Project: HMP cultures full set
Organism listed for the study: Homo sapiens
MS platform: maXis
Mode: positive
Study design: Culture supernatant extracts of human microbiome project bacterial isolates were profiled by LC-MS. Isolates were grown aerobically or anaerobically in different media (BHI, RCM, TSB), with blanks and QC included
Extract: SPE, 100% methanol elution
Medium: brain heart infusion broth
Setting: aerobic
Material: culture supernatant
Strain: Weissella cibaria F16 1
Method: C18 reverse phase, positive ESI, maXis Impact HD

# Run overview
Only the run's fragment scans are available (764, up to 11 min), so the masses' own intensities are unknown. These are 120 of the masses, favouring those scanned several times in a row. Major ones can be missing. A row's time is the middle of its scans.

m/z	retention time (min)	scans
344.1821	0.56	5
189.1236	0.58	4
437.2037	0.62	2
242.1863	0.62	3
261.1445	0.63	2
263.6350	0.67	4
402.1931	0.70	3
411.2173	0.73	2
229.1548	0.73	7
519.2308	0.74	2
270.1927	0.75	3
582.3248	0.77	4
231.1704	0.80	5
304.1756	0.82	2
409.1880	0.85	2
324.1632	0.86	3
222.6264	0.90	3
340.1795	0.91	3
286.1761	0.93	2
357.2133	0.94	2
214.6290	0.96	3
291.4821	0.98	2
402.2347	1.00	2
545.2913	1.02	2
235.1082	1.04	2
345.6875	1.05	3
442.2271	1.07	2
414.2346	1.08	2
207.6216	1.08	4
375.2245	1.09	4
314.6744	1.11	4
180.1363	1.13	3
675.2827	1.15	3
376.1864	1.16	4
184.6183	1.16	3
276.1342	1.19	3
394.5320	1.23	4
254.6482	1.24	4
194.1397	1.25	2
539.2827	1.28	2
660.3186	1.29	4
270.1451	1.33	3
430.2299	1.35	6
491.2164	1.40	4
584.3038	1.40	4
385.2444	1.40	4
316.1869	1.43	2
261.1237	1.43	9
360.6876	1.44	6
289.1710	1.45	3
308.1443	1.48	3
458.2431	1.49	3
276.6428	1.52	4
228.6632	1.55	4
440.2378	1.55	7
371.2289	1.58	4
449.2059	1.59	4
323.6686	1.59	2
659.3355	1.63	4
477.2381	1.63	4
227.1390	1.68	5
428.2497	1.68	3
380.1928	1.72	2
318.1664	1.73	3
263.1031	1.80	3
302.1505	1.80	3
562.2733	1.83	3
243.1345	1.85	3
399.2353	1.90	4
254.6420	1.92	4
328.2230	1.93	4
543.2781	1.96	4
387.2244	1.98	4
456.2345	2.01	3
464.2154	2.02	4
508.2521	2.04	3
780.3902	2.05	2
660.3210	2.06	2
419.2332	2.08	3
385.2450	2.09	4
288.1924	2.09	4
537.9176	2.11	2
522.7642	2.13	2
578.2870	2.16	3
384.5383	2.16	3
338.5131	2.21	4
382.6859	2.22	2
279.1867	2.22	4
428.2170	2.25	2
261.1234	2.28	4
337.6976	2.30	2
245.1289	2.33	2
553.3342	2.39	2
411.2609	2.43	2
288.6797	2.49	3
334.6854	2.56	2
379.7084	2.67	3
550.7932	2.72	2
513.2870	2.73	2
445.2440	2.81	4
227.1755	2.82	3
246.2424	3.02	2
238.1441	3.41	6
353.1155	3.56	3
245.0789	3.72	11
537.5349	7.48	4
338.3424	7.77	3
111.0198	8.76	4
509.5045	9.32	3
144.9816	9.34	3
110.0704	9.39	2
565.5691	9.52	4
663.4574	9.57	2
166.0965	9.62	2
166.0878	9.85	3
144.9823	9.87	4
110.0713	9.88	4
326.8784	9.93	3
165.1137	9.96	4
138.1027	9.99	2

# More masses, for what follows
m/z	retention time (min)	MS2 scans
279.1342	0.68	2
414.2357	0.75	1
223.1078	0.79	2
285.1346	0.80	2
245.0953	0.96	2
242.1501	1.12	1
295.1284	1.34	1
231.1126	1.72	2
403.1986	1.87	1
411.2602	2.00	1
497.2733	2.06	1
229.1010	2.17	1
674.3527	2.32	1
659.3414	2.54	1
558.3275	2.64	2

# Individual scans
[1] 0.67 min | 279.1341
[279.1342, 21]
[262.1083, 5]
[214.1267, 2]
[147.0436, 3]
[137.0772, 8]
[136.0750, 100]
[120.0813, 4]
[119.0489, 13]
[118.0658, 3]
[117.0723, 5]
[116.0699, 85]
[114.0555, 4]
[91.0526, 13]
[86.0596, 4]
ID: Level 2: tyrosyl-proline | C14H18N2O4 | [M+H]+ | NC(Cc1ccc(O)cc1)C(=O)N1CCCC1C(=O)O. (Organic acids and derivatives / Carboxylic acids and derivatives).
Fragment ions: m/z 114.0555 C5H8NO2+ (*N1CCCC1C(=O)O) | m/z 116.0699 C5H10NO2+ (*N1CCCC1C(=O)O) | m/z 119.0489 C8H7O+ | m/z 136.0750 C8H10NO+ tyrosine immonium | m/z 147.0436 C9H7O2+ | m/z 262.1083 C14H16NO4+ (loss of NH3) | m/z 279.1342 C14H19N2O4+ (precursor)

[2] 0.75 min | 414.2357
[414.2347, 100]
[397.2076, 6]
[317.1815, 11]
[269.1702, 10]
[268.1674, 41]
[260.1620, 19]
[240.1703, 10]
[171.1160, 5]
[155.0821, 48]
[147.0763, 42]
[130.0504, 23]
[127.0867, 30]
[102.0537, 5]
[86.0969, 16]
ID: [M+H]+ of C18H31N5O6; a weak lead is CC(C)CC(NC(=O)CNC(=O)C1CCCN1)C(=O)NC(CCC(N)=O)C(=O)O or something close to it. Likely class: Polypeptides.
Fragment ions: m/z 86.0969 C5H12N+ | m/z 102.0537 C4H8NO2+ | m/z 127.0867 C6H11N2O+ | m/z 130.0504 C5H8NO3+ | m/z 147.0763 C5H11N2O3+ | m/z 155.0821 C7H11N2O2+ | m/z 171.1160 C13H15+ | m/z 240.1703 C12H22N3O2+ | m/z 317.1815 C13H25N4O5+ (loss of C5H7NO) | m/z 397.2076 C18H29N4O6+ (loss of NH3) | m/z 414.2347 C18H32N5O6+ (precursor)
Structure candidates for C18H31N5O6 [M+H]+, most likely first: CC(C)CC(NC(=O)CNC(=O)C1CCCN1)C(=O)NC(CCC(N)=O)C(=O)O: 23% | CCC(C)C(NC(=O)CNC(=O)C1CCCN1)C(=O)NC(CCC(N)=O)C(=O)O (in silico): 4% | not listed: 73%

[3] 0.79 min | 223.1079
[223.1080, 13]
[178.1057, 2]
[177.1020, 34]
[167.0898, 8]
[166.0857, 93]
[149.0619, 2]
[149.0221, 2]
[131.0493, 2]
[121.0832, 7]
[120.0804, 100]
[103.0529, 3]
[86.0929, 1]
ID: [M+H]+ of Glycyl-L-phenylalanine (C11H14N2O3); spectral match. c1ccccc1CC(NC(=O)CN)C(=O)O. Compound class: Organic acids and derivatives / Carboxylic acids and derivatives.
Fragment ions: m/z 103.0529 C8H7+ | m/z 131.0493 C9H7O+ (loss of C2H8N2O2) | m/z 166.0857 C9H12NO2+ (*NC(Cc1ccccc1)C(=O)O) | m/z 177.1020 C10H13N2O+ (loss of CH2O2) | m/z 223.1080 C11H15N2O3+ (precursor)

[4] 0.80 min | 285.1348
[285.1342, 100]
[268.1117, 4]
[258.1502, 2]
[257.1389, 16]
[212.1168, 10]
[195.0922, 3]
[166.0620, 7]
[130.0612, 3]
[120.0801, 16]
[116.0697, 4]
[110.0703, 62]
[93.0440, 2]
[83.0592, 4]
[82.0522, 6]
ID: [M+H]+ of C15H16N4O2; a weak lead is CYCLO(-HIS-PHE), O=C1NC(Cc2cnc[nH]2)C(=O)NC1Cc1ccccc1 or something close to it. Likely class: Carboxylic acids and derivatives.
Fragment ions: m/z 83.0592 C4H7N2+ | m/z 110.0703 C5H8N3+ | m/z 116.0697 C5H10NO2+ | m/z 130.0612 C4H8N3O2+ | m/z 195.0922 C13H11N2+ (loss of C2H6N2O2) | m/z 212.1168 C13H14N3+ (loss of C2H3NO2) | m/z 257.1389 C14H17N4O+ (loss of CO) | m/z 285.1342 C15H17N4O2+ (precursor)

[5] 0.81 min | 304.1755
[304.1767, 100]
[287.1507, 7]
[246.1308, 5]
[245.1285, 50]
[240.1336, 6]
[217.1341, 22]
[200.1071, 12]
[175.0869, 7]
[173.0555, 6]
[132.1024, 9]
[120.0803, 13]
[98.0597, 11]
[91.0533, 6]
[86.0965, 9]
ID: [M+H]+ of C15H21N5O2; probably N=C(N)NCCCC1NC(=O)C(Cc2ccccc2)NC1=O or a near isomer. Likely class: Carboxylic acids and derivatives.
Fragment ions: m/z 86.0965 C5H12N+ | m/z 91.0533 C7H7+ | m/z 98.0597 C5H8NO+ | m/z 132.1024 C6H14NO2+ | m/z 175.0869 C10H11N2O+ | m/z 200.1071 C13H14NO+ | m/z 217.1341 C13H17N2O+ (loss of C2H5N3O) | m/z 245.1285 C14H17N2O2+ (loss of CH5N3) | m/z 287.1507 C15H19N4O2+ (loss of NH3) | m/z 304.1767 C15H22N5O2+ (precursor)

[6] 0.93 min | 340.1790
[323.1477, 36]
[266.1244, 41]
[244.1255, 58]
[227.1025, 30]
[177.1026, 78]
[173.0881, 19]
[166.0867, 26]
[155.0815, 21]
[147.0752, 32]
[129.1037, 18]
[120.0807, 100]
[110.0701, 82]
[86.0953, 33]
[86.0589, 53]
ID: [M+H]+ of C18H21N5O2; a weak lead is Alogliptin, Cn1c(=O)cc(N2CCCC(N)C2)n(Cc2ccccc2C#N)c1=O or something close to it. A better scan would help confirm this.
Fragment ions: m/z 86.0589 C4H8NO+ | m/z 86.0953 C5H12N+ | m/z 110.0701 C5H8N3+ | m/z 155.0815 C7H11N2O2+ | m/z 166.0867 C9H12NO2+ | m/z 177.1026 C10H13N2O+ | m/z 323.1477 C18H19N4O2+ (loss of NH3)
Structure candidates for C18H21N5O2 [M+H]+, most likely first: Alogliptin, Cn1c(=O)cc(N2CCCC(N)C2)n(Cc2ccccc2C#N)c1=O: 36% | not listed: 64%

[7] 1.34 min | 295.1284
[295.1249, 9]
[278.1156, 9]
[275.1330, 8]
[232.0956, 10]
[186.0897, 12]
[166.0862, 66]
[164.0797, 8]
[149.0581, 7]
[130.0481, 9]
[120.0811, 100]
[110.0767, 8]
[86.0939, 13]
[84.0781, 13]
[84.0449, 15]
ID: [M+H]+ of C14H18N2O5; best candidate, uncertain: Glutamylphenylalanine, NC(CCC(=O)NC(Cc1ccccc1)C(=O)O)C(=O)O. Likely class: Carboxylic acids and derivatives.
Fragment ions: m/z 84.0449 C4H6NO+ | m/z 149.0581 C9H9O2+ | m/z 166.0862 C9H12NO2+ | m/z 186.0897 C12H12NO+ | m/z 232.0956 C13H14NO3+ (loss of CH5NO2) | m/z 295.1249 C14H19N2O5+ (precursor)
Structure candidates for C14H18N2O5 [M+H]+, most likely first: Glutamylphenylalanine, NC(CCC(=O)NC(Cc1ccccc1)C(=O)O)C(=O)O: 61% | not listed: 39%

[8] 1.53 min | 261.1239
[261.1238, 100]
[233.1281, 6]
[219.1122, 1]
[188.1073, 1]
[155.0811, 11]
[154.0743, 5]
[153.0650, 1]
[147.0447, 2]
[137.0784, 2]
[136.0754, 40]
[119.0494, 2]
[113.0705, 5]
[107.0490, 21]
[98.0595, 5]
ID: Formula C14H16N2O3, ion [M+H]+. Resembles cyclo(tyrosyl-prolyl) (O=C1C(Cc2ccc(O)cc2)N=C(O)C2CCCN12) but not peak for peak; possibly an isomer. Compound class: Carboxylic acids and derivatives.
Fragment ions: m/z 98.0595 C5H8NO+ | m/z 107.0490 C7H7O+ | m/z 113.0705 C5H9N2O+ | m/z 119.0494 C8H7O+ | m/z 136.0754 C8H10NO+ | m/z 147.0447 C9H7O2+ | m/z 153.0650 C7H9N2O2+ | m/z 154.0743 C7H10N2O2+• | m/z 155.0811 C7H11N2O2+ | m/z 188.1073 C12H14NO+ (loss of C2H3NO2) | m/z 233.1281 C13H17N2O2+ (loss of CO) | m/z 261.1238 C14H17N2O3+ (precursor)

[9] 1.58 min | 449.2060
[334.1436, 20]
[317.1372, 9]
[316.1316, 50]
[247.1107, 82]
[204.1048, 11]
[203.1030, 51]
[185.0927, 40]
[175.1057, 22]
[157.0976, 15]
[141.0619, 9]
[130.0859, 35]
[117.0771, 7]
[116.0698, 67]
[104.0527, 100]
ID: [M+H]+ of C18H32N4O7S; probably CSCCC(NC(=O)C(NC(=O)C(N)C(C)O)C(C)O)C(=O)N1CCCC1C(=O)O or a near isomer. Likely class: Carboxylic acids and derivatives.
Fragment ions: m/z 104.0527 C4H10NS+ | m/z 116.0698 C5H10NO2+ | m/z 130.0859 C6H12NO2+ | m/z 157.0976 C7H13N2O2+ | m/z 185.0927 C8H13N2O3+ | m/z 203.1030 C8H15N2O4+ | m/z 247.1107 C10H19N2O3S+ | m/z 316.1316 C13H22N3O4S+

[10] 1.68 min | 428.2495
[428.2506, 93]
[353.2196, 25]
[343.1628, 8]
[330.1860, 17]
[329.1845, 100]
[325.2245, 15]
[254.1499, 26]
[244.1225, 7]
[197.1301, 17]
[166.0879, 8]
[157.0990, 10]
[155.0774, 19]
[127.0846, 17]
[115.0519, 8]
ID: [M+H]+ of C19H33N5O6; probably CC(C)C(N)C(=O)N1CCCC1C(=O)NCC(=O)NC(C(=O)NCC(=O)O)C(C)C or a near isomer. Likely class: Polypeptides.
Fragment ions: m/z 244.1225 C5H18N5O6+ | m/z 254.1499 C12H20N3O3+ | m/z 353.2196 C17H29N4O4+ (loss of C2H5NO2) | m/z 428.2506 C19H34N5O6+ (precursor)

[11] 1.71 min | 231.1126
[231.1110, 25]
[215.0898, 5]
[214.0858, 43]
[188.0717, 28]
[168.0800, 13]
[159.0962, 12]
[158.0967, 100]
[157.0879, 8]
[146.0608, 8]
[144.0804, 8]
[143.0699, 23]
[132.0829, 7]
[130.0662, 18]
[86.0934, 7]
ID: Likely Tetrahydroharman-3-carboxylic acid, CC1NC(C(=O)O)Cc2c1[nH]c1ccccc21 (C13H14N2O2, [M+H]+). Likely class: Harmala alkaloids. A better scan would help confirm this.
Fragment ions: m/z 144.0804 C10H10N+ (loss of C3H5NO2) | m/z 146.0608 C9H8NO+ (loss of C4H7NO) | m/z 158.0967 C11H12N+ (loss of C2H3NO2) | m/z 168.0800 C12H10N+ (loss of CH5NO2) | m/z 214.0858 C13H12NO2+ (loss of NH3) | m/z 231.1110 C13H15N2O2+ (precursor)
Structure candidates for C13H14N2O2 [M+H]+, most likely first: Tetrahydroharman-3-carboxylic acid, CC1NC(C(=O)O)Cc2c1[nH]c1ccccc21: 80% | not listed: 20%

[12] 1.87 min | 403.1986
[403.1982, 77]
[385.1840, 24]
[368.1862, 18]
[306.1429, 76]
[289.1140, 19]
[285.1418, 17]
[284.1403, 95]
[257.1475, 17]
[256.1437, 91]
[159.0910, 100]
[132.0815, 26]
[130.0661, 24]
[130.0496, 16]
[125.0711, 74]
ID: [M+H]+ of C20H26N4O5; a weak lead is CC(O)C(NC(=O)C(Cc1c[nH]c2ccccc12)NC(=O)C1CCCN1)C(=O)O or something close to it. Likely class: Carboxylic acids and derivatives.
Fragment ions: m/z 125.0711 C6H9N2O+ | m/z 130.0496 C5H8NO3+ | m/z 132.0815 C9H10N+ | m/z 159.0910 C10H11N2+ | m/z 256.1437 C15H18N3O+ | m/z 306.1429 C15H20N3O4+ (loss of C5H7NO) | m/z 385.1840 C20H25N4O4+ (loss of H2O)

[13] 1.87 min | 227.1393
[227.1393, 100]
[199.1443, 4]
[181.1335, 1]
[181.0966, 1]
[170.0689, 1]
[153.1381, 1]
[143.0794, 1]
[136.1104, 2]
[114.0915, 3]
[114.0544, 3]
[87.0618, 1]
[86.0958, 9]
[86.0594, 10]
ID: Level 2: cyclo(L-Leu-L-4-Hyp) | C11H18N2O3 | [M+H]+ | CC(C)CC1NC(=O)C2CC(O)CN2C1=O A positional isomer or stereoisomer could give the same spectrum. Class: Organic acids and derivatives / Carboxylic acids and derivatives.
Fragment ions: m/z 86.0594 C4H8NO+ | m/z 86.0958 C5H12N+ | m/z 114.0544 C5H8NO2+ | m/z 114.0915 C6H12NO+ | m/z 136.1104 C9H14N+ (loss of C2H5NO3) | m/z 153.1381 C9H17N2+ (loss of C2H2O3) | m/z 181.1335 C10H17N2O+ (loss of CH2O2) | m/z 199.1443 C10H19N2O2+ (loss of CO) | m/z 227.1393 C11H19N2O3+ (precursor)

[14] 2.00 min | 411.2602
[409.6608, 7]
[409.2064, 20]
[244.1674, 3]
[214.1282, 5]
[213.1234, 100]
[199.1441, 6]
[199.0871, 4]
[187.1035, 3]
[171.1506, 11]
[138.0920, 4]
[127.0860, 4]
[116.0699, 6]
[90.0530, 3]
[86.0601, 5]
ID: [M+H]+ of C20H34N4O5; probably CC(C)C(N)C(=O)NC(C(=O)N1CCCC1C(=O)N1CCCC1C(=O)O)C(C)C or a near isomer. Likely class: Polypeptides.
Fragment ions: m/z 86.0601 C4H8NO+ | m/z 116.0699 C5H10NO2+ | m/z 138.0920 C8H12NO+ | m/z 199.1441 C10H19N2O2+ | m/z 213.1234 C10H17N2O3+

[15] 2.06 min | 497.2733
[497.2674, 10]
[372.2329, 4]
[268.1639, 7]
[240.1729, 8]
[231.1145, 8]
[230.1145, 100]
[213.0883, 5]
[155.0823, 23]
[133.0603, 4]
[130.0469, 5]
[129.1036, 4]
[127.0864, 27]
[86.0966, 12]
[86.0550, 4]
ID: [M+H]+ of C22H36N6O7; a weak lead is CCC(C)C(NC(=O)C1CCCN1C(=O)CN)C(=O)N1CCCC1C(=O)NC(CC(N)=O)C(=O)O or something close to it. Likely class: Polypeptides.
Fragment ions: m/z 86.0966 C5H12N+ | m/z 127.0864 C6H11N2O+ | m/z 133.0603 C4H9N2O3+ | m/z 155.0823 C7H11N2O2+ | m/z 213.0883 C10H9N6+ | m/z 231.1145 C18H15+ | m/z 240.1729 C17H22N+ | m/z 268.1639 C13H22N3O3+ | m/z 497.2674 C22H37N6O7+ (precursor)

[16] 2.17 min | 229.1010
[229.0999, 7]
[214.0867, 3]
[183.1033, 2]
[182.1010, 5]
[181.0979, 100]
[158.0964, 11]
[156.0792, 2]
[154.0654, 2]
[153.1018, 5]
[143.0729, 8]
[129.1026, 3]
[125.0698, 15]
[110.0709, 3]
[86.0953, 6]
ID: [M+H]+ of C10H16N2O2S; a weak lead is cyclo(methionylpropyl), CSCCC1NC(=O)C2CCCN2C1=O or something close to it. Likely class: Carboxylic acids and derivatives.
Fragment ions: m/z 86.0953 C5H12N+ | m/z 125.0698 C6H9N2O+ | m/z 153.1018 C8H13N2O+ (loss of C2H4OS) | m/z 181.0979 C9H13N2O2+ (loss of CH4S) | m/z 229.0999 C10H17N2O2S+ (precursor)

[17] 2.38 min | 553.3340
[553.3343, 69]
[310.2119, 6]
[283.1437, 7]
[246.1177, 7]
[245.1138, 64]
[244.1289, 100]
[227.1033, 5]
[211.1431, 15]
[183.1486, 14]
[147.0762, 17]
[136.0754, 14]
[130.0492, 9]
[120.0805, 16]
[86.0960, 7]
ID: [M+H]+ of C26H44N6O7; a weak lead is CC(C)CC(N)C(=O)N1CCCC1C(=O)NC(C(=O)N1CCCC1C(=O)NC(CCC(N)=O)C(=O)O)C(C)C or something close to it.
Fragment ions: m/z 86.0960 C5H12N+ | m/z 130.0492 C5H8NO3+ | m/z 136.0754 C8H10NO+ | m/z 147.0762 C5H11N2O3+ | m/z 183.1486 C10H19N2O+ | m/z 211.1431 C11H19N2O2+ | m/z 244.1289 C10H18N3O4+ | m/z 283.1437 C17H19N2O2+ | m/z 310.2119 C16H28N3O3+ | m/z 553.3343 C26H45N6O7+ (precursor)

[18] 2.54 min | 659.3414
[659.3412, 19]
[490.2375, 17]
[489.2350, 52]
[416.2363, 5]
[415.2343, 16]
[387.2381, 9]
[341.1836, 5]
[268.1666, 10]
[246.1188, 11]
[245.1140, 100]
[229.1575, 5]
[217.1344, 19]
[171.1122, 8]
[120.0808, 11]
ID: [M+H]+ of C32H46N6O9; probably CC(NC(=O)C(N)C(C)C)C(=O)N1CCCC1C(=O)NC(Cc1ccccc1)C(=O)N1CCCC1C(=O)NC(CCC(=O)O)C(=O)O or a near isomer. Likely class: Carboxylic acids and derivatives.
Fragment ions: m/z 171.1122 C8H15N2O2+ | m/z 217.1344 C13H17N2O+ | m/z 229.1575 C16H21O+ | m/z 659.3412 C32H47N6O9+ (precursor)

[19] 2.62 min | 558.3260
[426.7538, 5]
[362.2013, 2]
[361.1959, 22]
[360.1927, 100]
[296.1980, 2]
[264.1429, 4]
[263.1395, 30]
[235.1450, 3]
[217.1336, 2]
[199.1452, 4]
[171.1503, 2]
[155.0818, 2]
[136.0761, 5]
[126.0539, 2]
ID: [M+H]+ of C29H43N5O6; probably CC(C)C(N)C(=O)NC(C(=O)N1CCCC1C(=O)N1CCCC1C(=O)NC(Cc1ccccc1)C(=O)O)C(C)C or a near isomer. Likely class: Polypeptides.
Fragment ions: m/z 136.0761 C8H10NO+ | m/z 263.1395 C14H19N2O3+ | m/z 360.1927 C19H26N3O4+

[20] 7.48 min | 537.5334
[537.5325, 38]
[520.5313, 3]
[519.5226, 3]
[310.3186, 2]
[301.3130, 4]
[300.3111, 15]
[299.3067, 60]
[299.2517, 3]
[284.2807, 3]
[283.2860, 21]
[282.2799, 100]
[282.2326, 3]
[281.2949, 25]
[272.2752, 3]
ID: [M+H]+ of C34H68N2O2; a weak lead is N-[2-(hexadecanoylamino)ethyl]hexadecanamide, CCCCCCCCCCCCCCCC(=O)NCCNC(=O)CCCCCCCCCCCCCCC or something close to it. Likely class: Fatty Acyls.
Fragment ions: m/z 281.2949 C18H37N2+ | m/z 282.2799 C18H36NO+ | m/z 299.3067 C18H39N2O+ | m/z 537.5325 C34H69N2O2+ (precursor)

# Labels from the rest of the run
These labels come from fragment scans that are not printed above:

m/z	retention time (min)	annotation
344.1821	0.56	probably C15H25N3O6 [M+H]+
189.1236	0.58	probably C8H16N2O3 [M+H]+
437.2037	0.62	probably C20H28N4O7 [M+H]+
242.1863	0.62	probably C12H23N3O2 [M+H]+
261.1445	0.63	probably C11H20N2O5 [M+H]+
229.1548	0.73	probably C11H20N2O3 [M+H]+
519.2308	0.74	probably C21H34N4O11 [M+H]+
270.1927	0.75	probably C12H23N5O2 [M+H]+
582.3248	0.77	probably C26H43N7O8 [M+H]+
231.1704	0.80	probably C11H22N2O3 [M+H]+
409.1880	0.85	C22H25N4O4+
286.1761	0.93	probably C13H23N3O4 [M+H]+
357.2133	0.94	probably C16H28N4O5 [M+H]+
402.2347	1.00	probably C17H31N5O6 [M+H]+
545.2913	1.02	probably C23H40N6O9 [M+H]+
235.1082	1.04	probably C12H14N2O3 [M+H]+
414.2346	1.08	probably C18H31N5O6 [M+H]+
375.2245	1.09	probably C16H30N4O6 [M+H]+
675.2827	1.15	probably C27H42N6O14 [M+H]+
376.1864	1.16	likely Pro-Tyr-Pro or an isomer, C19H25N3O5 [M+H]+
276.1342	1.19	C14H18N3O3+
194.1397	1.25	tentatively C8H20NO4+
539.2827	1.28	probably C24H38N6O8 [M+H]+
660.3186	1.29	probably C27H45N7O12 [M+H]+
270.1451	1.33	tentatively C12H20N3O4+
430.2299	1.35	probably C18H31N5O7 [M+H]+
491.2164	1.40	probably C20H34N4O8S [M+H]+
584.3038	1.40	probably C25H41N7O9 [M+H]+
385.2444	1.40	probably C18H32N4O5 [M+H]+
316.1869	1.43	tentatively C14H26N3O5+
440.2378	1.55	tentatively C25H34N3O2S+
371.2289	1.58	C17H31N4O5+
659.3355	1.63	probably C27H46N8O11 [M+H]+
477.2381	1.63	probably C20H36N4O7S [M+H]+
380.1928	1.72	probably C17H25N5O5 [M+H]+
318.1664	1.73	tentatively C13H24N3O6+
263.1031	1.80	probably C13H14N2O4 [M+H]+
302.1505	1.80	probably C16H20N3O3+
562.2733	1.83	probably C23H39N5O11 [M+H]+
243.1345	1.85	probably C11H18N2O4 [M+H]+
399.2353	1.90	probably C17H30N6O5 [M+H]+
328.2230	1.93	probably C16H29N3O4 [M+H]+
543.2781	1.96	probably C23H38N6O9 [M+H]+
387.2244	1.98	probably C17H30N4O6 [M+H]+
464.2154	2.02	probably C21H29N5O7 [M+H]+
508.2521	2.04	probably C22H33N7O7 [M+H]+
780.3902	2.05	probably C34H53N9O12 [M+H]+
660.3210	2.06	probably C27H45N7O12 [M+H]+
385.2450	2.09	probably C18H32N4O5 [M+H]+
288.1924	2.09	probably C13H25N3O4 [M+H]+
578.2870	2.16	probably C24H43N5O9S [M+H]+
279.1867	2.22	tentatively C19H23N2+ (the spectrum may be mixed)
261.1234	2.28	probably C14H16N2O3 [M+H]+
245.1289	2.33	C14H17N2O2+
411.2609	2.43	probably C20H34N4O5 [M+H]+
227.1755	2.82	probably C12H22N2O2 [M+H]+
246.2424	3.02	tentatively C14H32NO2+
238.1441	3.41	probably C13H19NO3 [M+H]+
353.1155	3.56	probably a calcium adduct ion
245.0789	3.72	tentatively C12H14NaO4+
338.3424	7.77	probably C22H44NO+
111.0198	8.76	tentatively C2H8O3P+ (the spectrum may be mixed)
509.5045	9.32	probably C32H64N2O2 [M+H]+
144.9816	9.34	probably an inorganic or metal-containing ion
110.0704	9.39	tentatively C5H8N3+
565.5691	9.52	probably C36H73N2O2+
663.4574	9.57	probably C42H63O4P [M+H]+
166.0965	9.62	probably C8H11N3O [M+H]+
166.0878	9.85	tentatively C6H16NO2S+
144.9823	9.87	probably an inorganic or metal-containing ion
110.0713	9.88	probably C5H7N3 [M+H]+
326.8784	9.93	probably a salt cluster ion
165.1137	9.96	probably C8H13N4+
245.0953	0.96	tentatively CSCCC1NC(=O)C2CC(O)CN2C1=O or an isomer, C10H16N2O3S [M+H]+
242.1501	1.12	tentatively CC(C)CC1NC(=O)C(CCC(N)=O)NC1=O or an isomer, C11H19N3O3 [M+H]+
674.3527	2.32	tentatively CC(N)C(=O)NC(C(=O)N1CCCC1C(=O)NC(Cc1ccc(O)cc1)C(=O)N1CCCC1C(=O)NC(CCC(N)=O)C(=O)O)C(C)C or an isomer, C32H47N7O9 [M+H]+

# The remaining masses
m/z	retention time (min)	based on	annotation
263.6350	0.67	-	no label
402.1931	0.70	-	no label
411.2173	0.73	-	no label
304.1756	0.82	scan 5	likely N=C(N)NCCCC1NC(=O)C(Cc2ccccc2)NC1=O or an isomer, C15H21N5O2 [M+H]+
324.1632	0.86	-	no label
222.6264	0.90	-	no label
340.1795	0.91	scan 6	tentatively Alogliptin or an isomer, C18H21N5O2 [M+H]+
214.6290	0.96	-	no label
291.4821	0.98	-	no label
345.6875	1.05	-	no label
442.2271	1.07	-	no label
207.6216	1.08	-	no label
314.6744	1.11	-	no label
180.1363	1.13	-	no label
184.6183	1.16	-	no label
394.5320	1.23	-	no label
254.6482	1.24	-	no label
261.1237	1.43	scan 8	tentatively cyclo(tyrosyl-prolyl) or an isomer, C14H16N2O3 [M+H]+
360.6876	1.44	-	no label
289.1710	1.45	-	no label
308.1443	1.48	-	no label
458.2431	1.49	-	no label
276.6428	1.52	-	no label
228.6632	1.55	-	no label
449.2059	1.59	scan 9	likely CSCCC(NC(=O)C(NC(=O)C(N)C(C)O)C(C)O)C(=O)N1CCCC1C(=O)O or an isomer, C18H32N4O7S [M+H]+
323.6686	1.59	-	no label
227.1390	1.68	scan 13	putatively cyclo(L-Leu-L-4-Hyp) or an isomer, C11H18N2O3 [M+H]+
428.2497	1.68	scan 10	likely CC(C)C(N)C(=O)N1CCCC1C(=O)NCC(=O)NC(C(=O)NCC(=O)O)C(C)C or an isomer, C19H33N5O6 [M+H]+
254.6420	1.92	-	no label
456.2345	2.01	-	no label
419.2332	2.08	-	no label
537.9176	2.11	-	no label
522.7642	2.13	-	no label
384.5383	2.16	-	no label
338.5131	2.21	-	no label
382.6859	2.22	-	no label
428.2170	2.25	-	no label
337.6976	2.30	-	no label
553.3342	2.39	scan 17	tentatively CC(C)CC(N)C(=O)N1CCCC1C(=O)NC(C(=O)N1CCCC1C(=O)NC(CCC(N)=O)C(=O)O)C(C)C or an isomer, C26H44N6O7 [M+H]+
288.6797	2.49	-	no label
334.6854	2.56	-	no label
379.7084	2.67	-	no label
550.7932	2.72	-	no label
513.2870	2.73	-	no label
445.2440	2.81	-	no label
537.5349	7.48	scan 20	tentatively N-[2-(hexadecanoylamino)ethyl]hexadecanamide or an isomer, C34H68N2O2 [M+H]+, usually a lab contaminant
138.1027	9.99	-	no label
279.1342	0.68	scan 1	putatively tyrosyl-proline, C14H18N2O4 [M+H]+
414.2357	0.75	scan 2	tentatively CC(C)CC(NC(=O)CNC(=O)C1CCCN1)C(=O)NC(CCC(N)=O)C(=O)O or an isomer, C18H31N5O6 [M+H]+
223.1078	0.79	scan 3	putatively Glycyl-L-phenylalanine, C11H14N2O3 [M+H]+
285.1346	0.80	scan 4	tentatively CYCLO(-HIS-PHE) or an isomer, C15H16N4O2 [M+H]+
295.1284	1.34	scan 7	tentatively Glutamylphenylalanine, C14H18N2O5 [M+H]+
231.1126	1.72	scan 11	likely Tetrahydroharman-3-carboxylic acid, C13H14N2O2 [M+H]+
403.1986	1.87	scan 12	tentatively CC(O)C(NC(=O)C(Cc1c[nH]c2ccccc12)NC(=O)C1CCCN1)C(=O)O or an isomer, C20H26N4O5 [M+H]+
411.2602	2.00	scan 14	likely CC(C)C(N)C(=O)NC(C(=O)N1CCCC1C(=O)N1CCCC1C(=O)O)C(C)C or an isomer, C20H34N4O5 [M+H]+
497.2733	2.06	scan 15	tentatively CCC(C)C(NC(=O)C1CCCN1C(=O)CN)C(=O)N1CCCC1C(=O)NC(CC(N)=O)C(=O)O or an isomer, C22H36N6O7 [M+H]+
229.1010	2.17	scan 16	tentatively cyclo(methionylpropyl) or an isomer, C10H16N2O2S [M+H]+
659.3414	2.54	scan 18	likely CC(NC(=O)C(N)C(C)C)C(=O)N1CCCC1C(=O)NC(Cc1ccccc1)C(=O)N1CCCC1C(=O)NC(CCC(=O)O)C(=O)O or an isomer, C32H46N6O9 [M+H]+
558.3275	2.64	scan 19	likely CC(C)C(N)C(=O)NC(C(=O)N1CCCC1C(=O)N1CCCC1C(=O)NC(Cc1ccccc1)C(=O)O)C(C)C or an isomer, C29H43N5O6 [M+H]+

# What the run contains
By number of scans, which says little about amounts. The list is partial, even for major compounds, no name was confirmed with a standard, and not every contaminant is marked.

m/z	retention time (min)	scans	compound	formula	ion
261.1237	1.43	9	tentatively cyclo(tyrosyl-prolyl) or an isomer	C14H16N2O3	[M+H]+
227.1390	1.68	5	putatively cyclo(L-Leu-L-4-Hyp) or an isomer	C11H18N2O3	[M+H]+
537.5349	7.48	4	tentatively N-[2-(hexadecanoylamino)ethyl]hexadecanamide or an isomer, usually a lab contaminant	C34H68N2O2	[M+H]+
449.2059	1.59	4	likely CSCCC(NC(=O)C(NC(=O)C(N)C(C)O)C(C)O)C(=O)N1CCCC1C(=O)O or an isomer	C18H32N4O7S	[M+H]+
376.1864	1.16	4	likely Pro-Tyr-Pro or an isomer	C19H25N3O5	[M+H]+
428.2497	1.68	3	likely CC(C)C(N)C(=O)N1CCCC1C(=O)NCC(=O)NC(C(=O)NCC(=O)O)C(C)C or an isomer	C19H33N5O6	[M+H]+
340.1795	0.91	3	tentatively Alogliptin or an isomer	C18H21N5O2	[M+H]+
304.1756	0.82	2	likely N=C(N)NCCCC1NC(=O)C(Cc2ccccc2)NC1=O or an isomer	C15H21N5O2	[M+H]+
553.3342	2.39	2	tentatively CC(C)CC(N)C(=O)N1CCCC1C(=O)NC(C(=O)N1CCCC1C(=O)NC(CCC(N)=O)C(=O)O)C(C)C or an isomer	C26H44N6O7	[M+H]+
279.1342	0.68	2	putatively tyrosyl-proline	C14H18N2O4	[M+H]+
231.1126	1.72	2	likely Tetrahydroharman-3-carboxylic acid	C13H14N2O2	[M+H]+
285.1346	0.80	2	tentatively CYCLO(-HIS-PHE) or an isomer	C15H16N4O2	[M+H]+
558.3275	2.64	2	likely CC(C)C(N)C(=O)NC(C(=O)N1CCCC1C(=O)N1CCCC1C(=O)NC(Cc1ccccc1)C(=O)O)C(C)C or an isomer	C29H43N5O6	[M+H]+
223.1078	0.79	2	putatively Glycyl-L-phenylalanine	C11H14N2O3	[M+H]+
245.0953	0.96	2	tentatively CSCCC1NC(=O)C2CC(O)CN2C1=O or an isomer	C10H16N2O3S	[M+H]+
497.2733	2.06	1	tentatively CCC(C)C(NC(=O)C1CCCN1C(=O)CN)C(=O)N1CCCC1C(=O)NC(CC(N)=O)C(=O)O or an isomer	C22H36N6O7	[M+H]+
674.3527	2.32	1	tentatively CC(N)C(=O)NC(C(=O)N1CCCC1C(=O)NC(Cc1ccc(O)cc1)C(=O)N1CCCC1C(=O)NC(CCC(N)=O)C(=O)O)C(C)C or an isomer	C32H47N7O9	[M+H]+
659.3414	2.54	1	likely CC(NC(=O)C(N)C(C)C)C(=O)N1CCCC1C(=O)NC(Cc1ccccc1)C(=O)N1CCCC1C(=O)NC(CCC(=O)O)C(=O)O or an isomer	C32H46N6O9	[M+H]+
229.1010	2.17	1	tentatively cyclo(methionylpropyl) or an isomer	C10H16N2O2S	[M+H]+
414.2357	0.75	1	tentatively CC(C)CC(NC(=O)CNC(=O)C1CCCN1)C(=O)NC(CCC(N)=O)C(=O)O or an isomer	C18H31N5O6	[M+H]+
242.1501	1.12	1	tentatively CC(C)CC1NC(=O)C(CCC(N)=O)NC1=O or an isomer	C11H19N3O3	[M+H]+
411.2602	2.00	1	likely CC(C)C(N)C(=O)NC(C(=O)N1CCCC1C(=O)N1CCCC1C(=O)O)C(C)C or an isomer	C20H34N4O5	[M+H]+
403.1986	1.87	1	tentatively CC(O)C(NC(=O)C(Cc1c[nH]c2ccccc12)NC(=O)C1CCCN1)C(=O)O or an isomer	C20H26N4O5	[M+H]+
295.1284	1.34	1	tentatively Glutamylphenylalanine	C14H18N2O5	[M+H]+